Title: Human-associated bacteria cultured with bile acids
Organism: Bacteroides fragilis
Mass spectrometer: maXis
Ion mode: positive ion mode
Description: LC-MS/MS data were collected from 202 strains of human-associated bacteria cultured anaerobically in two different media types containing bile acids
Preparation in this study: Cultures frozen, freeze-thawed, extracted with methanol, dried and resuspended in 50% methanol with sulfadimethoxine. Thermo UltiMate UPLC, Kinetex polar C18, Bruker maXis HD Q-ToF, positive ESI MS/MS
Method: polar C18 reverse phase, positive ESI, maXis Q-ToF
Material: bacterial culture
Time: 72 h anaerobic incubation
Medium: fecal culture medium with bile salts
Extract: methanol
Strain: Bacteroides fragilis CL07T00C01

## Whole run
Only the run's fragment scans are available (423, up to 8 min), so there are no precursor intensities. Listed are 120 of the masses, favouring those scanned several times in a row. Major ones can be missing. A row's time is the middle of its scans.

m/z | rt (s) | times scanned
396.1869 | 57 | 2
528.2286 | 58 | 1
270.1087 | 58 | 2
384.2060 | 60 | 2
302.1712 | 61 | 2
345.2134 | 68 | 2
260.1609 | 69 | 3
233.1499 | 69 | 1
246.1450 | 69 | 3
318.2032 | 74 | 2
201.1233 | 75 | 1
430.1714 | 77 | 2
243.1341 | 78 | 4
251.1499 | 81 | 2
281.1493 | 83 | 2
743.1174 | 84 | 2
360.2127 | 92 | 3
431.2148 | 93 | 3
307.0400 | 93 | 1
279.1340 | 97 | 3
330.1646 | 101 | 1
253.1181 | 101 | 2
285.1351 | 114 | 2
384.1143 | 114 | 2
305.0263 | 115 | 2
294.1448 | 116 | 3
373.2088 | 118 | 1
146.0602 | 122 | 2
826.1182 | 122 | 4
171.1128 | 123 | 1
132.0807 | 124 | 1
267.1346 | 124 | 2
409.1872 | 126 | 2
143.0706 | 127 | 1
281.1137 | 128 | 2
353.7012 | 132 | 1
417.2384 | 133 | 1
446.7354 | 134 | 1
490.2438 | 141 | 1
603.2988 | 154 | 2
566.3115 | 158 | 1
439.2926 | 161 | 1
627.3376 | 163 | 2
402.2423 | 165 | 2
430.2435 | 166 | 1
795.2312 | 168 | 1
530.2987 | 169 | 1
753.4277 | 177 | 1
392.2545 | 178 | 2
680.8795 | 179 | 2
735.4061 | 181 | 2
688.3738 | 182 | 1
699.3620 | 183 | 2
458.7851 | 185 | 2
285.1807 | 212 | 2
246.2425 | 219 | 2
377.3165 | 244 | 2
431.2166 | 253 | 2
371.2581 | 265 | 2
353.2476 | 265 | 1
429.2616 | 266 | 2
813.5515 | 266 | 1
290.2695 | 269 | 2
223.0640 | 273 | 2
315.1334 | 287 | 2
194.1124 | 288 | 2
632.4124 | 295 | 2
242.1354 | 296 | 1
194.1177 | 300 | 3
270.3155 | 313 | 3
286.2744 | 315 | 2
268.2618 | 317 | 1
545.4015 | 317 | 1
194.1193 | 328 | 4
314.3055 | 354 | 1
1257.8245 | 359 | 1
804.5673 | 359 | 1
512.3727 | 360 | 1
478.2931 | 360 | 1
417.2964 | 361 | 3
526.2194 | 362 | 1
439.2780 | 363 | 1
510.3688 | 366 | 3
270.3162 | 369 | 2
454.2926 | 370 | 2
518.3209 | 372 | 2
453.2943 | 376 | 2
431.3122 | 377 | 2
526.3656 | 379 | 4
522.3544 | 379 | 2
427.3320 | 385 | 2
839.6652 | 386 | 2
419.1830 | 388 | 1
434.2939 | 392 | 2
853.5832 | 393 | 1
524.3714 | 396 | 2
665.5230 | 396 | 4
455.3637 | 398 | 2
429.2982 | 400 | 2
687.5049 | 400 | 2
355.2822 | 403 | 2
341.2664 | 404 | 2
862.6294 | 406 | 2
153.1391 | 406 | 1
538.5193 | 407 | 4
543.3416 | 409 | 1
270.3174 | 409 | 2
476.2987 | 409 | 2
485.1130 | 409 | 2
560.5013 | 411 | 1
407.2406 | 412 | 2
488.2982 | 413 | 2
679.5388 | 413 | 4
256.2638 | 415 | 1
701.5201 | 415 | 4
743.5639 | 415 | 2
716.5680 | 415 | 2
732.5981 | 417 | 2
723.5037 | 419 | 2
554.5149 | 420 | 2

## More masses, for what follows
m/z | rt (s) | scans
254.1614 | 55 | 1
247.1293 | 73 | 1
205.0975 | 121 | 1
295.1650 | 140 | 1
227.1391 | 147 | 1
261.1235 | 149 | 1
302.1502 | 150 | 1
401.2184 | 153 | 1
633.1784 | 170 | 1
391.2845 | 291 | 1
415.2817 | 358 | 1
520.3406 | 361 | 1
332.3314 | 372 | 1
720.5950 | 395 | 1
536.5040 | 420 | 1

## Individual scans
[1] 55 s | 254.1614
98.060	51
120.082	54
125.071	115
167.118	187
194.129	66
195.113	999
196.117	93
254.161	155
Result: Tentatively Verpacamide A, NC(N)=NCCCC1NC(=O)C2CCCN2C1=O or a related isomer (C11H19N5O2, [M+H]+). Class: Carboxylic acids and derivatives.
Peak formulas, by exact mass: 254.161 = precursor; 195.113 = C10H15N2O2+; 194.129 = C10H16N3O+; 167.118 = C9H15N2O+; 125.071 = C6H9N2O+; 120.082 = C8H10N+; 98.060 = C5H8NO+

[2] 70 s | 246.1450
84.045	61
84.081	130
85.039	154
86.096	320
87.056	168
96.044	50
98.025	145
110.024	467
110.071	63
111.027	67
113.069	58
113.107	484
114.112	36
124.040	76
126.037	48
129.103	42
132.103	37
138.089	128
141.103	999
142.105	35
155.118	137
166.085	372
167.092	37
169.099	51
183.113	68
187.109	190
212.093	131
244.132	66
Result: Tentatively Asn-Leu, CC(C)CC(NC(=O)C(N)CC(N)=O)C(=O)O or a related isomer (C10H19N3O4, [M+H]+). Class: Carboxylic acids and derivatives.
Peak formulas, by exact mass: 183.113 = C9H15N2O2+; 155.118 = C8H15N2O+; 141.103 = C7H13N2O+; 129.103 = C6H13N2O+; 124.040 = C6H6NO2+; 113.107 = C6H13N2+; 110.071 = C5H8N3+; 110.024 = C5H4NO2+; 98.025 = C4H4NO2+; 96.044 = C5H6NO+; 87.056 = C3H7N2O+; 86.096 = C5H12N+; 85.039 = C3H5N2O+; 84.081 = C5H10N+; 84.045 = C4H6NO+

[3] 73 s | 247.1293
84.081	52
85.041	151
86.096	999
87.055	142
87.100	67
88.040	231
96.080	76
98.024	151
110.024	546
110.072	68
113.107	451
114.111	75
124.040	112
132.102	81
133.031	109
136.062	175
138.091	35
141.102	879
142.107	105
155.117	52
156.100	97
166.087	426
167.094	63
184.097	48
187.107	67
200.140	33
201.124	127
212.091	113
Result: Tentatively aspartylleucine, CC(C)CC(NC(=O)C(N)CC(=O)O)C(=O)O or a related isomer (C10H18N2O5, [M+H]+). Class: Carboxylic acids and derivatives.
Peak formulas, by exact mass: 212.091 = C10H14NO4+; 201.124 = C9H17N2O3+; 187.107 = C8H15N2O3+; 184.097 = C9H14NO3+; 166.087 = C9H12NO2+; 155.117 = C8H15N2O+; 141.102 = C7H13N2O+; 132.102 = C6H14NO2+; 124.040 = C6H6NO2+; 113.107 = C6H13N2+; 110.024 = C5H4NO2+; 98.024 = C4H4NO2+; 88.040 = C3H6NO2+; 87.055 = C3H7N2O+; 86.096 = C5H12N+; 85.041 = C3H5N2O+; 84.081 = C5H10N+

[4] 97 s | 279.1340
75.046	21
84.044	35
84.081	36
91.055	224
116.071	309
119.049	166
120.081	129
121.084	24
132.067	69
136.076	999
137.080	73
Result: Tentative: tyrosyl-proline (C14H18N2O4, [M+H]+), NC(Cc1ccc(O)cc1)C(=O)N1CCCC1C(=O)O, or a close isomer. Belongs to Organic acids and derivatives > Carboxylic acids and derivatives.
Peak formulas, by exact mass: 136.076 = C8H10NO+; 132.067 = C5H10NO3+; 120.081 = C8H10N+; 119.049 = C8H7O+; 116.071 = C5H10NO2+; 91.055 = C7H7+; 84.081 = C5H10N+

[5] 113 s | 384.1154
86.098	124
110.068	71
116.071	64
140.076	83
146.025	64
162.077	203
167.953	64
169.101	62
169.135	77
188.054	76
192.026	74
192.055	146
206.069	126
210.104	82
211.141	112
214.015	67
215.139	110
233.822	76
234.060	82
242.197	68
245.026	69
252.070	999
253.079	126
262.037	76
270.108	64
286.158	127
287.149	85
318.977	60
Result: Likely S-N6-succinyladenosine, O=C(O)CC(Nc1ncnc2c1ncn2C1OC(CO)C(O)C1O)C(=O)O or a close isomer (C14H17N5O8, [M+H]+). Class: Purine nucleosides.
Peak formulas, by exact mass: 270.108 = C11H16N3O5+; 262.037 = C12H8NO6+; 253.079 = C6H13N4O7+; 234.060 = C8H12NO7+; 210.104 = C13H12N3+; 206.069 = C8H8N5O2+; 192.026 = C4H6N3O6+; 116.071 = C5H10NO2+
Chance of each structure for C14H17N5O8 [M+H]+: S-N6-succinyladenosine, O=C(O)CC(Nc1ncnc2c1ncn2C1OC(CO)C(O)C1O)C(=O)O: 46%; something else: 54%

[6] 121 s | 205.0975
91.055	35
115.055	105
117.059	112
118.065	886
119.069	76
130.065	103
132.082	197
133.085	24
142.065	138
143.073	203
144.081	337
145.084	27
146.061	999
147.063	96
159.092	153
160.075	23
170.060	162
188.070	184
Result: Level 2: Tryptophan | C11H12N2O2 | [M+H]+ | NC(Cc1c[nH]c2ccccc12)C(=O)O. Class: Indoles and derivatives.
Peak formulas, by exact mass: 188.070 = C11H10NO2+; 170.060 = C11H8NO+; 159.092 = C10H11N2+ tryptophan immonium; 146.061 = C9H8NO+; 144.081 = C10H10N+; 143.073 = C10H9N+•; 142.065 = C10H8N+; 132.082 = C9H10N+ (piece *Cc1c[nH]c2ccccc12); 130.065 = C9H8N+ indolylmethyl (quinolinium); 118.065 = C8H8N+ (piece *c1c[nH]c2ccccc12); 115.055 = C9H7+; 91.055 = C7H7+

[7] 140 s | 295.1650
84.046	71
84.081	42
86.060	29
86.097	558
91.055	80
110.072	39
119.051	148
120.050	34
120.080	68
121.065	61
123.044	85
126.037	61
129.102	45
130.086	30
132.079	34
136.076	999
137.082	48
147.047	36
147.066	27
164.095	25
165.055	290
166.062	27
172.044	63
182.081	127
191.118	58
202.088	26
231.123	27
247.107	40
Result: Tentatively H-Leu-Tyr-OH, CC(C)CC(N)C(=O)NC(Cc1ccc(O)cc1)C(=O)O or a related isomer (C15H22N2O4, [M+H]+). Class: Carboxylic acids and derivatives.
Peak formulas, by exact mass: 247.107 = C13H15N2O3+; 191.118 = C11H15N2O+; 182.081 = C9H12NO3+; 165.055 = C9H9O3+; 136.076 = C8H10NO+; 129.102 = C6H13N2O+; 123.044 = C7H7O2+; 121.065 = C8H9O+; 120.080 = C8H10N+; 91.055 = C7H7+; 86.097 = C5H12N+; 84.081 = C5H10N+

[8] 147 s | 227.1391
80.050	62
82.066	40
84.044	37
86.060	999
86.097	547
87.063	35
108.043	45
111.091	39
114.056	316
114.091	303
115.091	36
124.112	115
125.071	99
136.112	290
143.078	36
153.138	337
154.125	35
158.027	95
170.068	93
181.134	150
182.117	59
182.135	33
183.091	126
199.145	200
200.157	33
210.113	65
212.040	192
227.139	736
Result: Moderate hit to cyclo(L-Leu-L-4-Hyp), CC(C)CC1NC(=O)C2CC(O)CN2C1=O; C11H18N2O3 as [M+H]+. The formula is firmer than the structure. (Organic acids and derivatives > Carboxylic acids and derivatives).
Peak formulas, by exact mass: 227.139 = precursor; 210.113 = C11H16NO3+; 199.145 = C10H19N2O2+; 182.117 = C10H16NO2+; 181.134 = C10H17N2O+; 153.138 = C9H17N2+; 136.112 = C9H14N+; 124.112 = C8H14N+; 114.091 = C6H12NO+; 114.056 = C5H8NO2+; 86.097 = C5H12N+; 86.060 = C4H8NO+; 80.050 = C5H6N+

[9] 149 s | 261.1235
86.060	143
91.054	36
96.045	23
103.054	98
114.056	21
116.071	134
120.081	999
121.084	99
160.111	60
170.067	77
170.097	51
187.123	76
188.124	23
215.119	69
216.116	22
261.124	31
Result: Tentatively cyclo(Phe-4-Hyp), O=C1C(Cc2ccccc2)N=C(O)C2CC(O)CN12 (C14H16N2O3, [M+H]+). Class: Carboxylic acids and derivatives.
Peak formulas, by exact mass: 261.124 = precursor; 215.119 = C13H15N2O+; 187.123 = C12H15N2+; 170.097 = C12H12N+; 160.111 = C11H14N+; 120.081 = C8H10N+; 116.071 = C5H10NO2+; 103.054 = C8H7+; 86.060 = C4H8NO+
Chance of each structure for C14H16N2O3 [M+H]+: cyclo(Phe-4-Hyp), O=C1C(Cc2ccccc2)N=C(O)C2CC(O)CN12: 68%; cyclo(-L-Phe-D-6-Hyp), O=C1C(Cc2ccccc2)N=C(O)C2(O)CCCN12: 10%; something else: 22%

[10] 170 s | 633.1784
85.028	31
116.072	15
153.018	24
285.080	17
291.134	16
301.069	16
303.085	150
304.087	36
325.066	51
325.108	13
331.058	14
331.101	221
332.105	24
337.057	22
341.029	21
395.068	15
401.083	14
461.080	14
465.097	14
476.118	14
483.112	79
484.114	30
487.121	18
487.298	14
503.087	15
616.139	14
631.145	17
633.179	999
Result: Likely Hesperidin, COc1ccc(C2CC(=O)c3c(O)cc(OC4OC(COC5OC(C)C(O)C(O)C5O)C(O)C(O)C4O)cc3O2)cc1O or a close isomer (C28H34O15, [M+Na]+). Class: Flavonoids.
Peak formulas, by exact mass: 633.179 = precursor; 487.121 = C22H24NaO11+; 401.083 = C18H18NaO9+; 337.057 = C15H13O9+; 331.101 = C12H20NaO9+; 331.058 = C18H12NaO5+; 325.108 = C19H17O5+; 301.069 = C14H14NaO6+; 153.018 = C7H5O4+; 85.028 = C4H5O2+
Chance of each structure for C28H34O15 [M+Na]+: Hesperidin, COc1ccc(C2CC(=O)c3c(O)cc(OC4OC(COC5OC(C)C(O)C(O)C5O)C(O)C(O)C4O)cc3O2)cc1O: 29%; Neohesperidin, COc1ccc(C2CC(=O)c3c(O)cc(OC4OC(CO)C(O)C(O)C4OC4OC(C)C(O)C(O)C4O)cc3O2)cc1O: 10%; COc1cc(C2CC(=O)c3c(O)cc(OC4OC(CO)C(O)C(O)C4OC4OC(C)C(O)C(O)C4O)cc3O2)ccc1O: 4%; something else: 57%

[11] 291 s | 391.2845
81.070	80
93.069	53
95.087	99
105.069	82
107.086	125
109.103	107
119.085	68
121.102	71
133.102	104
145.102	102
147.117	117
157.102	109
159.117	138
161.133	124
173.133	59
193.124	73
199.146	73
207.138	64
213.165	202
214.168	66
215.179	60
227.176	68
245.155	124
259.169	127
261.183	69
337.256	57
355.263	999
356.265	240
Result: Neutral formula C24H40O5 ([M+H-H2O]+); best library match cholic acid, SMILES CC(CCC(=O)O)C1CCC2C3C(O)CC4CC(O)CCC4(C)C3CC(O)C12C. Alternative with the same formula: CC(CCC(=O)O)C1CCC2(O)C3C(O)CC4CC(O)CCC4(C)C3CCC12C. (Steroids and steroid derivatives).
Peak formulas, by exact mass: 355.263 = C24H35O2+; 337.256 = C24H33O+; 259.169 = C17H23O2+; 245.155 = C16H21O2+; 215.179 = C16H23+; 213.165 = C16H21+; 207.138 = C13H19O2+; 173.133 = C13H17+; 161.133 = C12H17+; 159.117 = C12H15+; 157.102 = C12H13+; 147.117 = C11H15+; 145.102 = C11H13+; 133.102 = C10H13+; 121.102 = C9H13+; 119.085 = C9H11+; 107.086 = C8H11+; 105.069 = C8H9+; 95.087 = C7H11+

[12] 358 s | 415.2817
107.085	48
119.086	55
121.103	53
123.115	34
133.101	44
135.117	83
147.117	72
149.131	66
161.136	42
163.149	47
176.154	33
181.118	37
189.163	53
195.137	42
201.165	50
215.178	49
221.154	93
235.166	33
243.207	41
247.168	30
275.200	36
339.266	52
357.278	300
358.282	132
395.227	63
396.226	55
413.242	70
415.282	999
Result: ChenoDeoxyCholic acid, CC(CCC(=O)O)C1CCC2C3C(O)CC4CC(O)CCC4(C)C3CCC12C or a close isomer (C24H40O4, [M+Na]+). Class: Steroids and steroid derivatives.
Peak formulas, by exact mass: 415.282 = precursor; 339.266 = C22H36NaO+; 247.168 = C14H24NaO2+; 235.166 = C13H24NaO2+; 221.154 = C14H21O2+; 201.165 = C15H21+; 189.163 = C14H21+; 163.149 = C12H19+; 147.117 = C11H15+; 135.117 = C10H15+; 133.101 = C10H13+; 119.086 = C9H11+; 107.085 = C8H11+

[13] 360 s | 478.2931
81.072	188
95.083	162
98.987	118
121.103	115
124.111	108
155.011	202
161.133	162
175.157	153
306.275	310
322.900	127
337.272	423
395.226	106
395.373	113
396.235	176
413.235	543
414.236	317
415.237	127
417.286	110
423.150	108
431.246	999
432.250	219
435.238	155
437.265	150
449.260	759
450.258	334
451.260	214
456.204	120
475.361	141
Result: LPE 18:2, C23H44NO7P, [M+H]+; lysophosphatidylethanolamine by its class-specific fragments.
Peak formulas, by exact mass: 437.265 = C21H42O7P+; 431.246 = C21H38NO6P+•; 413.235 = C21H36NO5P+•; 161.133 = C12H17+; 155.011 = C3H8O5P+

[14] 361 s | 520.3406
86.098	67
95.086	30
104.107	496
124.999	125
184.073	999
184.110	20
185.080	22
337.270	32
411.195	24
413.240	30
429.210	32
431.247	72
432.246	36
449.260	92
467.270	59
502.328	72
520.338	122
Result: LPC 18:2, C26H50NO7P, [M+H]+; lysophosphatidylcholine by its class-specific fragments.
Peak formulas, by exact mass: 520.338 = precursor; 502.328 = C26H49NO6P+; 184.073 = C5H15NO4P+; 124.999 = C2H6O4P+; 104.107 = C5H14NO+

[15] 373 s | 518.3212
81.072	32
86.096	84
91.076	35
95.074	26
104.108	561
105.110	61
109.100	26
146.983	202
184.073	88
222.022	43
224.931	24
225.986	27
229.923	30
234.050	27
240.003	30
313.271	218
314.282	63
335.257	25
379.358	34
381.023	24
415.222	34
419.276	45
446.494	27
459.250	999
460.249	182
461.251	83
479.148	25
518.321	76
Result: [M+Na]+ of C24H50NO7P. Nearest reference: LPC 16:0; the fit is partial. Class: lysophosphatidylcholine.
Peak formulas, by exact mass: 518.321 = precursor; 459.250 = C21H41NaO7P+; 415.222 = C19H37NaO6P+; 146.983 = C2H5NaO4P+; 109.100 = C8H13+; 104.108 = C5H14NO+; 86.096 = C5H12N+

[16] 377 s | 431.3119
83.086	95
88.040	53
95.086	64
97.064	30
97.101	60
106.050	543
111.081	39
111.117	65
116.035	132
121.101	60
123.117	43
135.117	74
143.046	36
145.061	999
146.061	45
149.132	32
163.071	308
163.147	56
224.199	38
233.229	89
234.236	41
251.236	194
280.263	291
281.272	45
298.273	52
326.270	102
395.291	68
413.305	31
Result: Tentatively N-3-hydroxy-13-methyl-hexadecanoyl glycyl-serine, CC(C)CCCCCCCCCCCC(O)CC(=O)NCC(=O)NC(CO)C(=O)O or a related isomer (C22H42N2O6, [M+H]+). Class: Carboxylic acids and derivatives.
Peak formulas, by exact mass: 395.291 = C22H39N2O4+; 326.270 = C19H36NO3+; 298.273 = C18H36NO2+; 280.263 = C18H34NO+; 251.236 = C17H31O+; 163.071 = C5H11N2O4+; 146.061 = C9H8NO+; 145.061 = C5H9N2O3+; 135.117 = C10H15+; 123.117 = C9H15+; 121.101 = C9H13+; 116.035 = C4H6NO3+; 111.117 = C8H15+; 106.050 = C3H8NO3+; 97.101 = C7H13+; 95.086 = C7H11+; 88.040 = C3H6NO2+; 83.086 = C6H11+

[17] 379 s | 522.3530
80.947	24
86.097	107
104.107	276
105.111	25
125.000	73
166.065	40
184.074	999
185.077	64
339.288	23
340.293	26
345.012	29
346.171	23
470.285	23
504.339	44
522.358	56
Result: lysophosphatidylcholine; LPC 18:1; C26H52NO7P; [M+H]+.
Peak formulas, by exact mass: 522.358 = precursor; 184.074 = C5H15NO4P+; 166.065 = C12H8N+; 125.000 = C2H6O4P+; 104.107 = C5H14NO+; 86.097 = C5H12N+

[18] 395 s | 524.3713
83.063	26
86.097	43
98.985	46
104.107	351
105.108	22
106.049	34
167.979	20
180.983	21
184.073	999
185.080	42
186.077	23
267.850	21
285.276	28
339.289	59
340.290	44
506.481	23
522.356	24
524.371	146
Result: Fragments are those of a lysophosphatidylcholine. Mass fits LPC 18:0, C26H54NO7P, as [M+H]+.
Peak formulas, by exact mass: 524.371 = precursor; 339.289 = C21H39O3+; 184.073 = C5H15NO4P+; 104.107 = C5H14NO+; 98.985 = H4O4P+; 86.097 = C5H12N+

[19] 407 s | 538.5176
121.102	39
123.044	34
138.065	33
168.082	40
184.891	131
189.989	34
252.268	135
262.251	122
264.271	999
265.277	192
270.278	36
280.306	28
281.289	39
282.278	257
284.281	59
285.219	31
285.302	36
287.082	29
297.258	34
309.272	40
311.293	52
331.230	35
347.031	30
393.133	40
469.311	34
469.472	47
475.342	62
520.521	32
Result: Level 3: Cer 18:1;O2/16:0 | C34H67NO3 | [M+H]+. Double-bond positions are not determined.
Peak formulas, by exact mass: 252.268 = C17H34N+

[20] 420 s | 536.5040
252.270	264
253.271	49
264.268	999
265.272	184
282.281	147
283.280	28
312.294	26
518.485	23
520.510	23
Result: Cer 18:1;O2/16:1, C34H65NO3, [M+H]+; ceramide by its class-specific fragments.
Peak formulas, by exact mass: 282.281 = C18H36NO+; 264.268 = C18H34N+; 252.270 = C17H34N+

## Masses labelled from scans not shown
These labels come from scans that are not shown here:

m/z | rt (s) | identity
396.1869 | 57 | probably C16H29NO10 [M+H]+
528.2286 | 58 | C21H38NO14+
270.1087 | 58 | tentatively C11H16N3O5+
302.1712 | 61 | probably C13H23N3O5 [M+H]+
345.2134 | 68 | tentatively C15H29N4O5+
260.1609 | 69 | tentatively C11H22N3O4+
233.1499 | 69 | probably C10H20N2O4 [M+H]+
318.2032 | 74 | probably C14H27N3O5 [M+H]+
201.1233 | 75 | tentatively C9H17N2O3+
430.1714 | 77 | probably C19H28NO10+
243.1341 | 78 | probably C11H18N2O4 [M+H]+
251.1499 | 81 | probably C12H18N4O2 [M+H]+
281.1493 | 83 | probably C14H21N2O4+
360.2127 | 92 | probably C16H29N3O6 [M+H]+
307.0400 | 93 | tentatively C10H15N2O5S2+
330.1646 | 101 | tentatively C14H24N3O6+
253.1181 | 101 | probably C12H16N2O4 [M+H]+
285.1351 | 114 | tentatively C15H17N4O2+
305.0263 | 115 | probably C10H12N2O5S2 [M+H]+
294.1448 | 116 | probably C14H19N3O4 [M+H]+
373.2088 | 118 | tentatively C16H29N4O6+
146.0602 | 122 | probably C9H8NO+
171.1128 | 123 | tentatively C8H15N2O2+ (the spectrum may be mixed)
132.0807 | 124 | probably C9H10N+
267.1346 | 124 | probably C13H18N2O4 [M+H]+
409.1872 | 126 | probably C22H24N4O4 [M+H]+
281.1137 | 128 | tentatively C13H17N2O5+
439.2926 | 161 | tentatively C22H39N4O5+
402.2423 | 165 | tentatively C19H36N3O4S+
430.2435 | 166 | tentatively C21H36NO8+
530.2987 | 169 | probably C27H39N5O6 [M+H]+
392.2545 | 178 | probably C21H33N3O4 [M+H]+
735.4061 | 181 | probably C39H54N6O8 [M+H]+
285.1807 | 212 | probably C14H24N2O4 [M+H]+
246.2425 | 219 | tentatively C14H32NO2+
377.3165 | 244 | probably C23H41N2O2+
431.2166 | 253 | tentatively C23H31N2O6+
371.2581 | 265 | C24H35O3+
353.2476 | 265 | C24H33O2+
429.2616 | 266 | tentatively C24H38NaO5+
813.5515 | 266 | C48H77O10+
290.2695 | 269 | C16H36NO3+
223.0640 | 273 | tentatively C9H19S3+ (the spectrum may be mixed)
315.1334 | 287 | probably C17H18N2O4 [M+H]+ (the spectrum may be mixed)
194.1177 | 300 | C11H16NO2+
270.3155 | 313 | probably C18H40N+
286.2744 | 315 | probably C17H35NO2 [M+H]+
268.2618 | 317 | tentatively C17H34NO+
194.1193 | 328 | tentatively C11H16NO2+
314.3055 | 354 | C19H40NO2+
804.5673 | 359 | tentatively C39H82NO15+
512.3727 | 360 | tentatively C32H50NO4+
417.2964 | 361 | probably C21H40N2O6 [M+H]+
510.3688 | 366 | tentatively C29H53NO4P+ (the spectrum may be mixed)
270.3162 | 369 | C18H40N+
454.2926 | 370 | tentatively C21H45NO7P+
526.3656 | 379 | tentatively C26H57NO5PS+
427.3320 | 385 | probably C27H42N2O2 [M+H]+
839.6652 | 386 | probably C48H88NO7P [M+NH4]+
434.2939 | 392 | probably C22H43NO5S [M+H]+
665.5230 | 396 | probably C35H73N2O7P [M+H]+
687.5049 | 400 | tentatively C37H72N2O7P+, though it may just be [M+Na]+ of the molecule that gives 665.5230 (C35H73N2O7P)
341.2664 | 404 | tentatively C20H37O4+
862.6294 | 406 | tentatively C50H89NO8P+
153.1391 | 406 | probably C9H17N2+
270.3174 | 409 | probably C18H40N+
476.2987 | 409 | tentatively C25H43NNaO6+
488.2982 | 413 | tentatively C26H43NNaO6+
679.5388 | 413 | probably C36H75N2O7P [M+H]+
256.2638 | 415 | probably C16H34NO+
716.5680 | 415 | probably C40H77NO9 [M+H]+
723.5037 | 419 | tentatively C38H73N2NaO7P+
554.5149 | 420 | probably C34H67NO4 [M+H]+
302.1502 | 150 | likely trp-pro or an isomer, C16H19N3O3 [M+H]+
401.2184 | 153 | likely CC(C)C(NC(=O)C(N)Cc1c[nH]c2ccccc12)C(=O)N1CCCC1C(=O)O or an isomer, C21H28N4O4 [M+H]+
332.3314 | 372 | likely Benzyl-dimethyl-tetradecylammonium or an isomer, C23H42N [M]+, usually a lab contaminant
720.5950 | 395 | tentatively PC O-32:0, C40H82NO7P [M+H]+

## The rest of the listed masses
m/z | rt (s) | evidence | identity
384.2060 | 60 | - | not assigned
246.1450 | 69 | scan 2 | tentatively Asn-Leu or an isomer, C10H19N3O4 [M+H]+
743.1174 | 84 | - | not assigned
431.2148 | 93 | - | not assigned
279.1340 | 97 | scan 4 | tentatively tyrosyl-proline or an isomer, C14H18N2O4 [M+H]+
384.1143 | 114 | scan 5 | likely S-N6-succinyladenosine or an isomer, C14H17N5O8 [M+H]+
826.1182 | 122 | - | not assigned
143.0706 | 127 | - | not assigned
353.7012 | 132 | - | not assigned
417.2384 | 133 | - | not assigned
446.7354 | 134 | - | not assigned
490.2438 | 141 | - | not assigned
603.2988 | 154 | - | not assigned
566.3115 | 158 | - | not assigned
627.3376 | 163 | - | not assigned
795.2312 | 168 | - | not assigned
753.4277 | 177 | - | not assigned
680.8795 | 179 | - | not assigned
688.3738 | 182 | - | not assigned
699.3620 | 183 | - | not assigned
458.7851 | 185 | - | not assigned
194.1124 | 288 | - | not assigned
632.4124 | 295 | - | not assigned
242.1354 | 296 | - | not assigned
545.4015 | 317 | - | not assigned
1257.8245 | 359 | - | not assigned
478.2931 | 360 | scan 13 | LPE 18:2, C23H44NO7P [M+H]+
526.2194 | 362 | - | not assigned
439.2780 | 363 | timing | probably [M+Na]+ of the molecule that gives 417.2964 (C21H40N2O6)
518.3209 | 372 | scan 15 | tentatively LPC 16:0 or an isomer, C24H50NO7P [M+Na]+
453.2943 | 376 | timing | probably [M+Na]+ of the molecule that gives 431.3122 (C22H42N2O6)
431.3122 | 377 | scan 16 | tentatively N-3-hydroxy-13-methyl-hexadecanoyl glycyl-serine or an isomer, C22H42N2O6 [M+H]+
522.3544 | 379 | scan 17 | LPC 18:1, C26H52NO7P [M+H]+
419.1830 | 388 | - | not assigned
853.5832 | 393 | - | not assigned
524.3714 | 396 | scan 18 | LPC 18:0, C26H54NO7P [M+H]+
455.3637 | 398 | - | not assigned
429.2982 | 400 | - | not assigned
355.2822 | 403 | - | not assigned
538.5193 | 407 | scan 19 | Cer 18:1;O2/16:0, C34H67NO3 [M+H]+
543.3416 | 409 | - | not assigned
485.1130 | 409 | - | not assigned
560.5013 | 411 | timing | probably [M+Na]+ of the molecule that gives 538.5193 (Cer 18:1;O2/16:0)
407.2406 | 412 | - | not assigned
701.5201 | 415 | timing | probably [M+Na]+ of the molecule that gives 679.5388 (C36H75N2O7P)
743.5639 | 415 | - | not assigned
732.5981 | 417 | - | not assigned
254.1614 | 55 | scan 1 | tentatively Verpacamide A or an isomer, C11H19N5O2 [M+H]+
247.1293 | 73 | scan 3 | tentatively aspartylleucine or an isomer, C10H18N2O5 [M+H]+
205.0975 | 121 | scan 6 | putatively Tryptophan, C11H12N2O2 [M+H]+
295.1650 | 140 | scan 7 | tentatively H-Leu-Tyr-OH or an isomer, C15H22N2O4 [M+H]+
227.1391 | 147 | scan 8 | tentatively cyclo(L-Leu-L-4-Hyp) or an isomer, C11H18N2O3 [M+H]+
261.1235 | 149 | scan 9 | tentatively cyclo(Phe-4-Hyp), C14H16N2O3 [M+H]+
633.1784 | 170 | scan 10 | likely Hesperidin or an isomer, C28H34O15 [M+Na]+
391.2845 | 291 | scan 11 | putatively cholic acid or an isomer, C24H40O5 [M+H-H2O]+
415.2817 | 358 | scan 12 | ChenoDeoxyCholic acid or an isomer, C24H40O4 [M+Na]+
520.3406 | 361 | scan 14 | LPC 18:2, C26H50NO7P [M+H]+
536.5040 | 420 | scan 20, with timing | Cer 18:1;O2/16:1, C34H65NO3 [M+H]+, though it may just be [M+H-H2O]+ of the molecule that gives 554.5149 (C34H67NO4)

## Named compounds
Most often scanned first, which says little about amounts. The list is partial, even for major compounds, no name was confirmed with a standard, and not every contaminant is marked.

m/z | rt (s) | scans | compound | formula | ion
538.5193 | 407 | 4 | Cer 18:1;O2/16:0 | C34H67NO3 | [M+H]+
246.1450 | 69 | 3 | tentatively Asn-Leu or an isomer | C10H19N3O4 | [M+H]+
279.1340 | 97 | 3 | tentatively tyrosyl-proline or an isomer | C14H18N2O4 | [M+H]+
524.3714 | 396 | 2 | LPC 18:0 | C26H54NO7P | [M+H]+
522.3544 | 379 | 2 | LPC 18:1 | C26H52NO7P | [M+H]+
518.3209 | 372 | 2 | tentatively LPC 16:0 or an isomer | C24H50NO7P | [M+Na]+
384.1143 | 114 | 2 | likely S-N6-succinyladenosine or an isomer | C14H17N5O8 | [M+H]+
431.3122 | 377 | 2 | tentatively N-3-hydroxy-13-methyl-hexadecanoyl glycyl-serine or an isomer | C22H42N2O6 | [M+H]+
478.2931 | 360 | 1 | LPE 18:2 | C23H44NO7P | [M+H]+
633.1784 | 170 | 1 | likely Hesperidin or an isomer | C28H34O15 | [M+Na]+
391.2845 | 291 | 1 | putatively cholic acid or an isomer | C24H40O5 | [M+H-H2O]+
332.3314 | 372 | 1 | likely Benzyl-dimethyl-tetradecylammonium or an isomer, usually a lab contaminant | C23H42N | [M]+
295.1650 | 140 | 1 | tentatively H-Leu-Tyr-OH or an isomer | C15H22N2O4 | [M+H]+
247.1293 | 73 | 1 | tentatively aspartylleucine or an isomer | C10H18N2O5 | [M+H]+
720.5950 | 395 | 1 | tentatively PC O-32:0 | C40H82NO7P | [M+H]+
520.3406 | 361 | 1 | LPC 18:2 | C26H50NO7P | [M+H]+
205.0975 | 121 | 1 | putatively Tryptophan | C11H12N2O2 | [M+H]+
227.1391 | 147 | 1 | tentatively cyclo(L-Leu-L-4-Hyp) or an isomer | C11H18N2O3 | [M+H]+
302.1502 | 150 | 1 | likely trp-pro or an isomer | C16H19N3O3 | [M+H]+
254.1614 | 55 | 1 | tentatively Verpacamide A or an isomer | C11H19N5O2 | [M+H]+
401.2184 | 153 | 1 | likely CC(C)C(NC(=O)C(N)Cc1c[nH]c2ccccc12)C(=O)N1CCCC1C(=O)O or an isomer | C21H28N4O4 | [M+H]+
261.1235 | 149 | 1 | tentatively cyclo(Phe-4-Hyp) | C14H16N2O3 | [M+H]+
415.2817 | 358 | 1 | ChenoDeoxyCholic acid or an isomer | C24H40O4 | [M+Na]+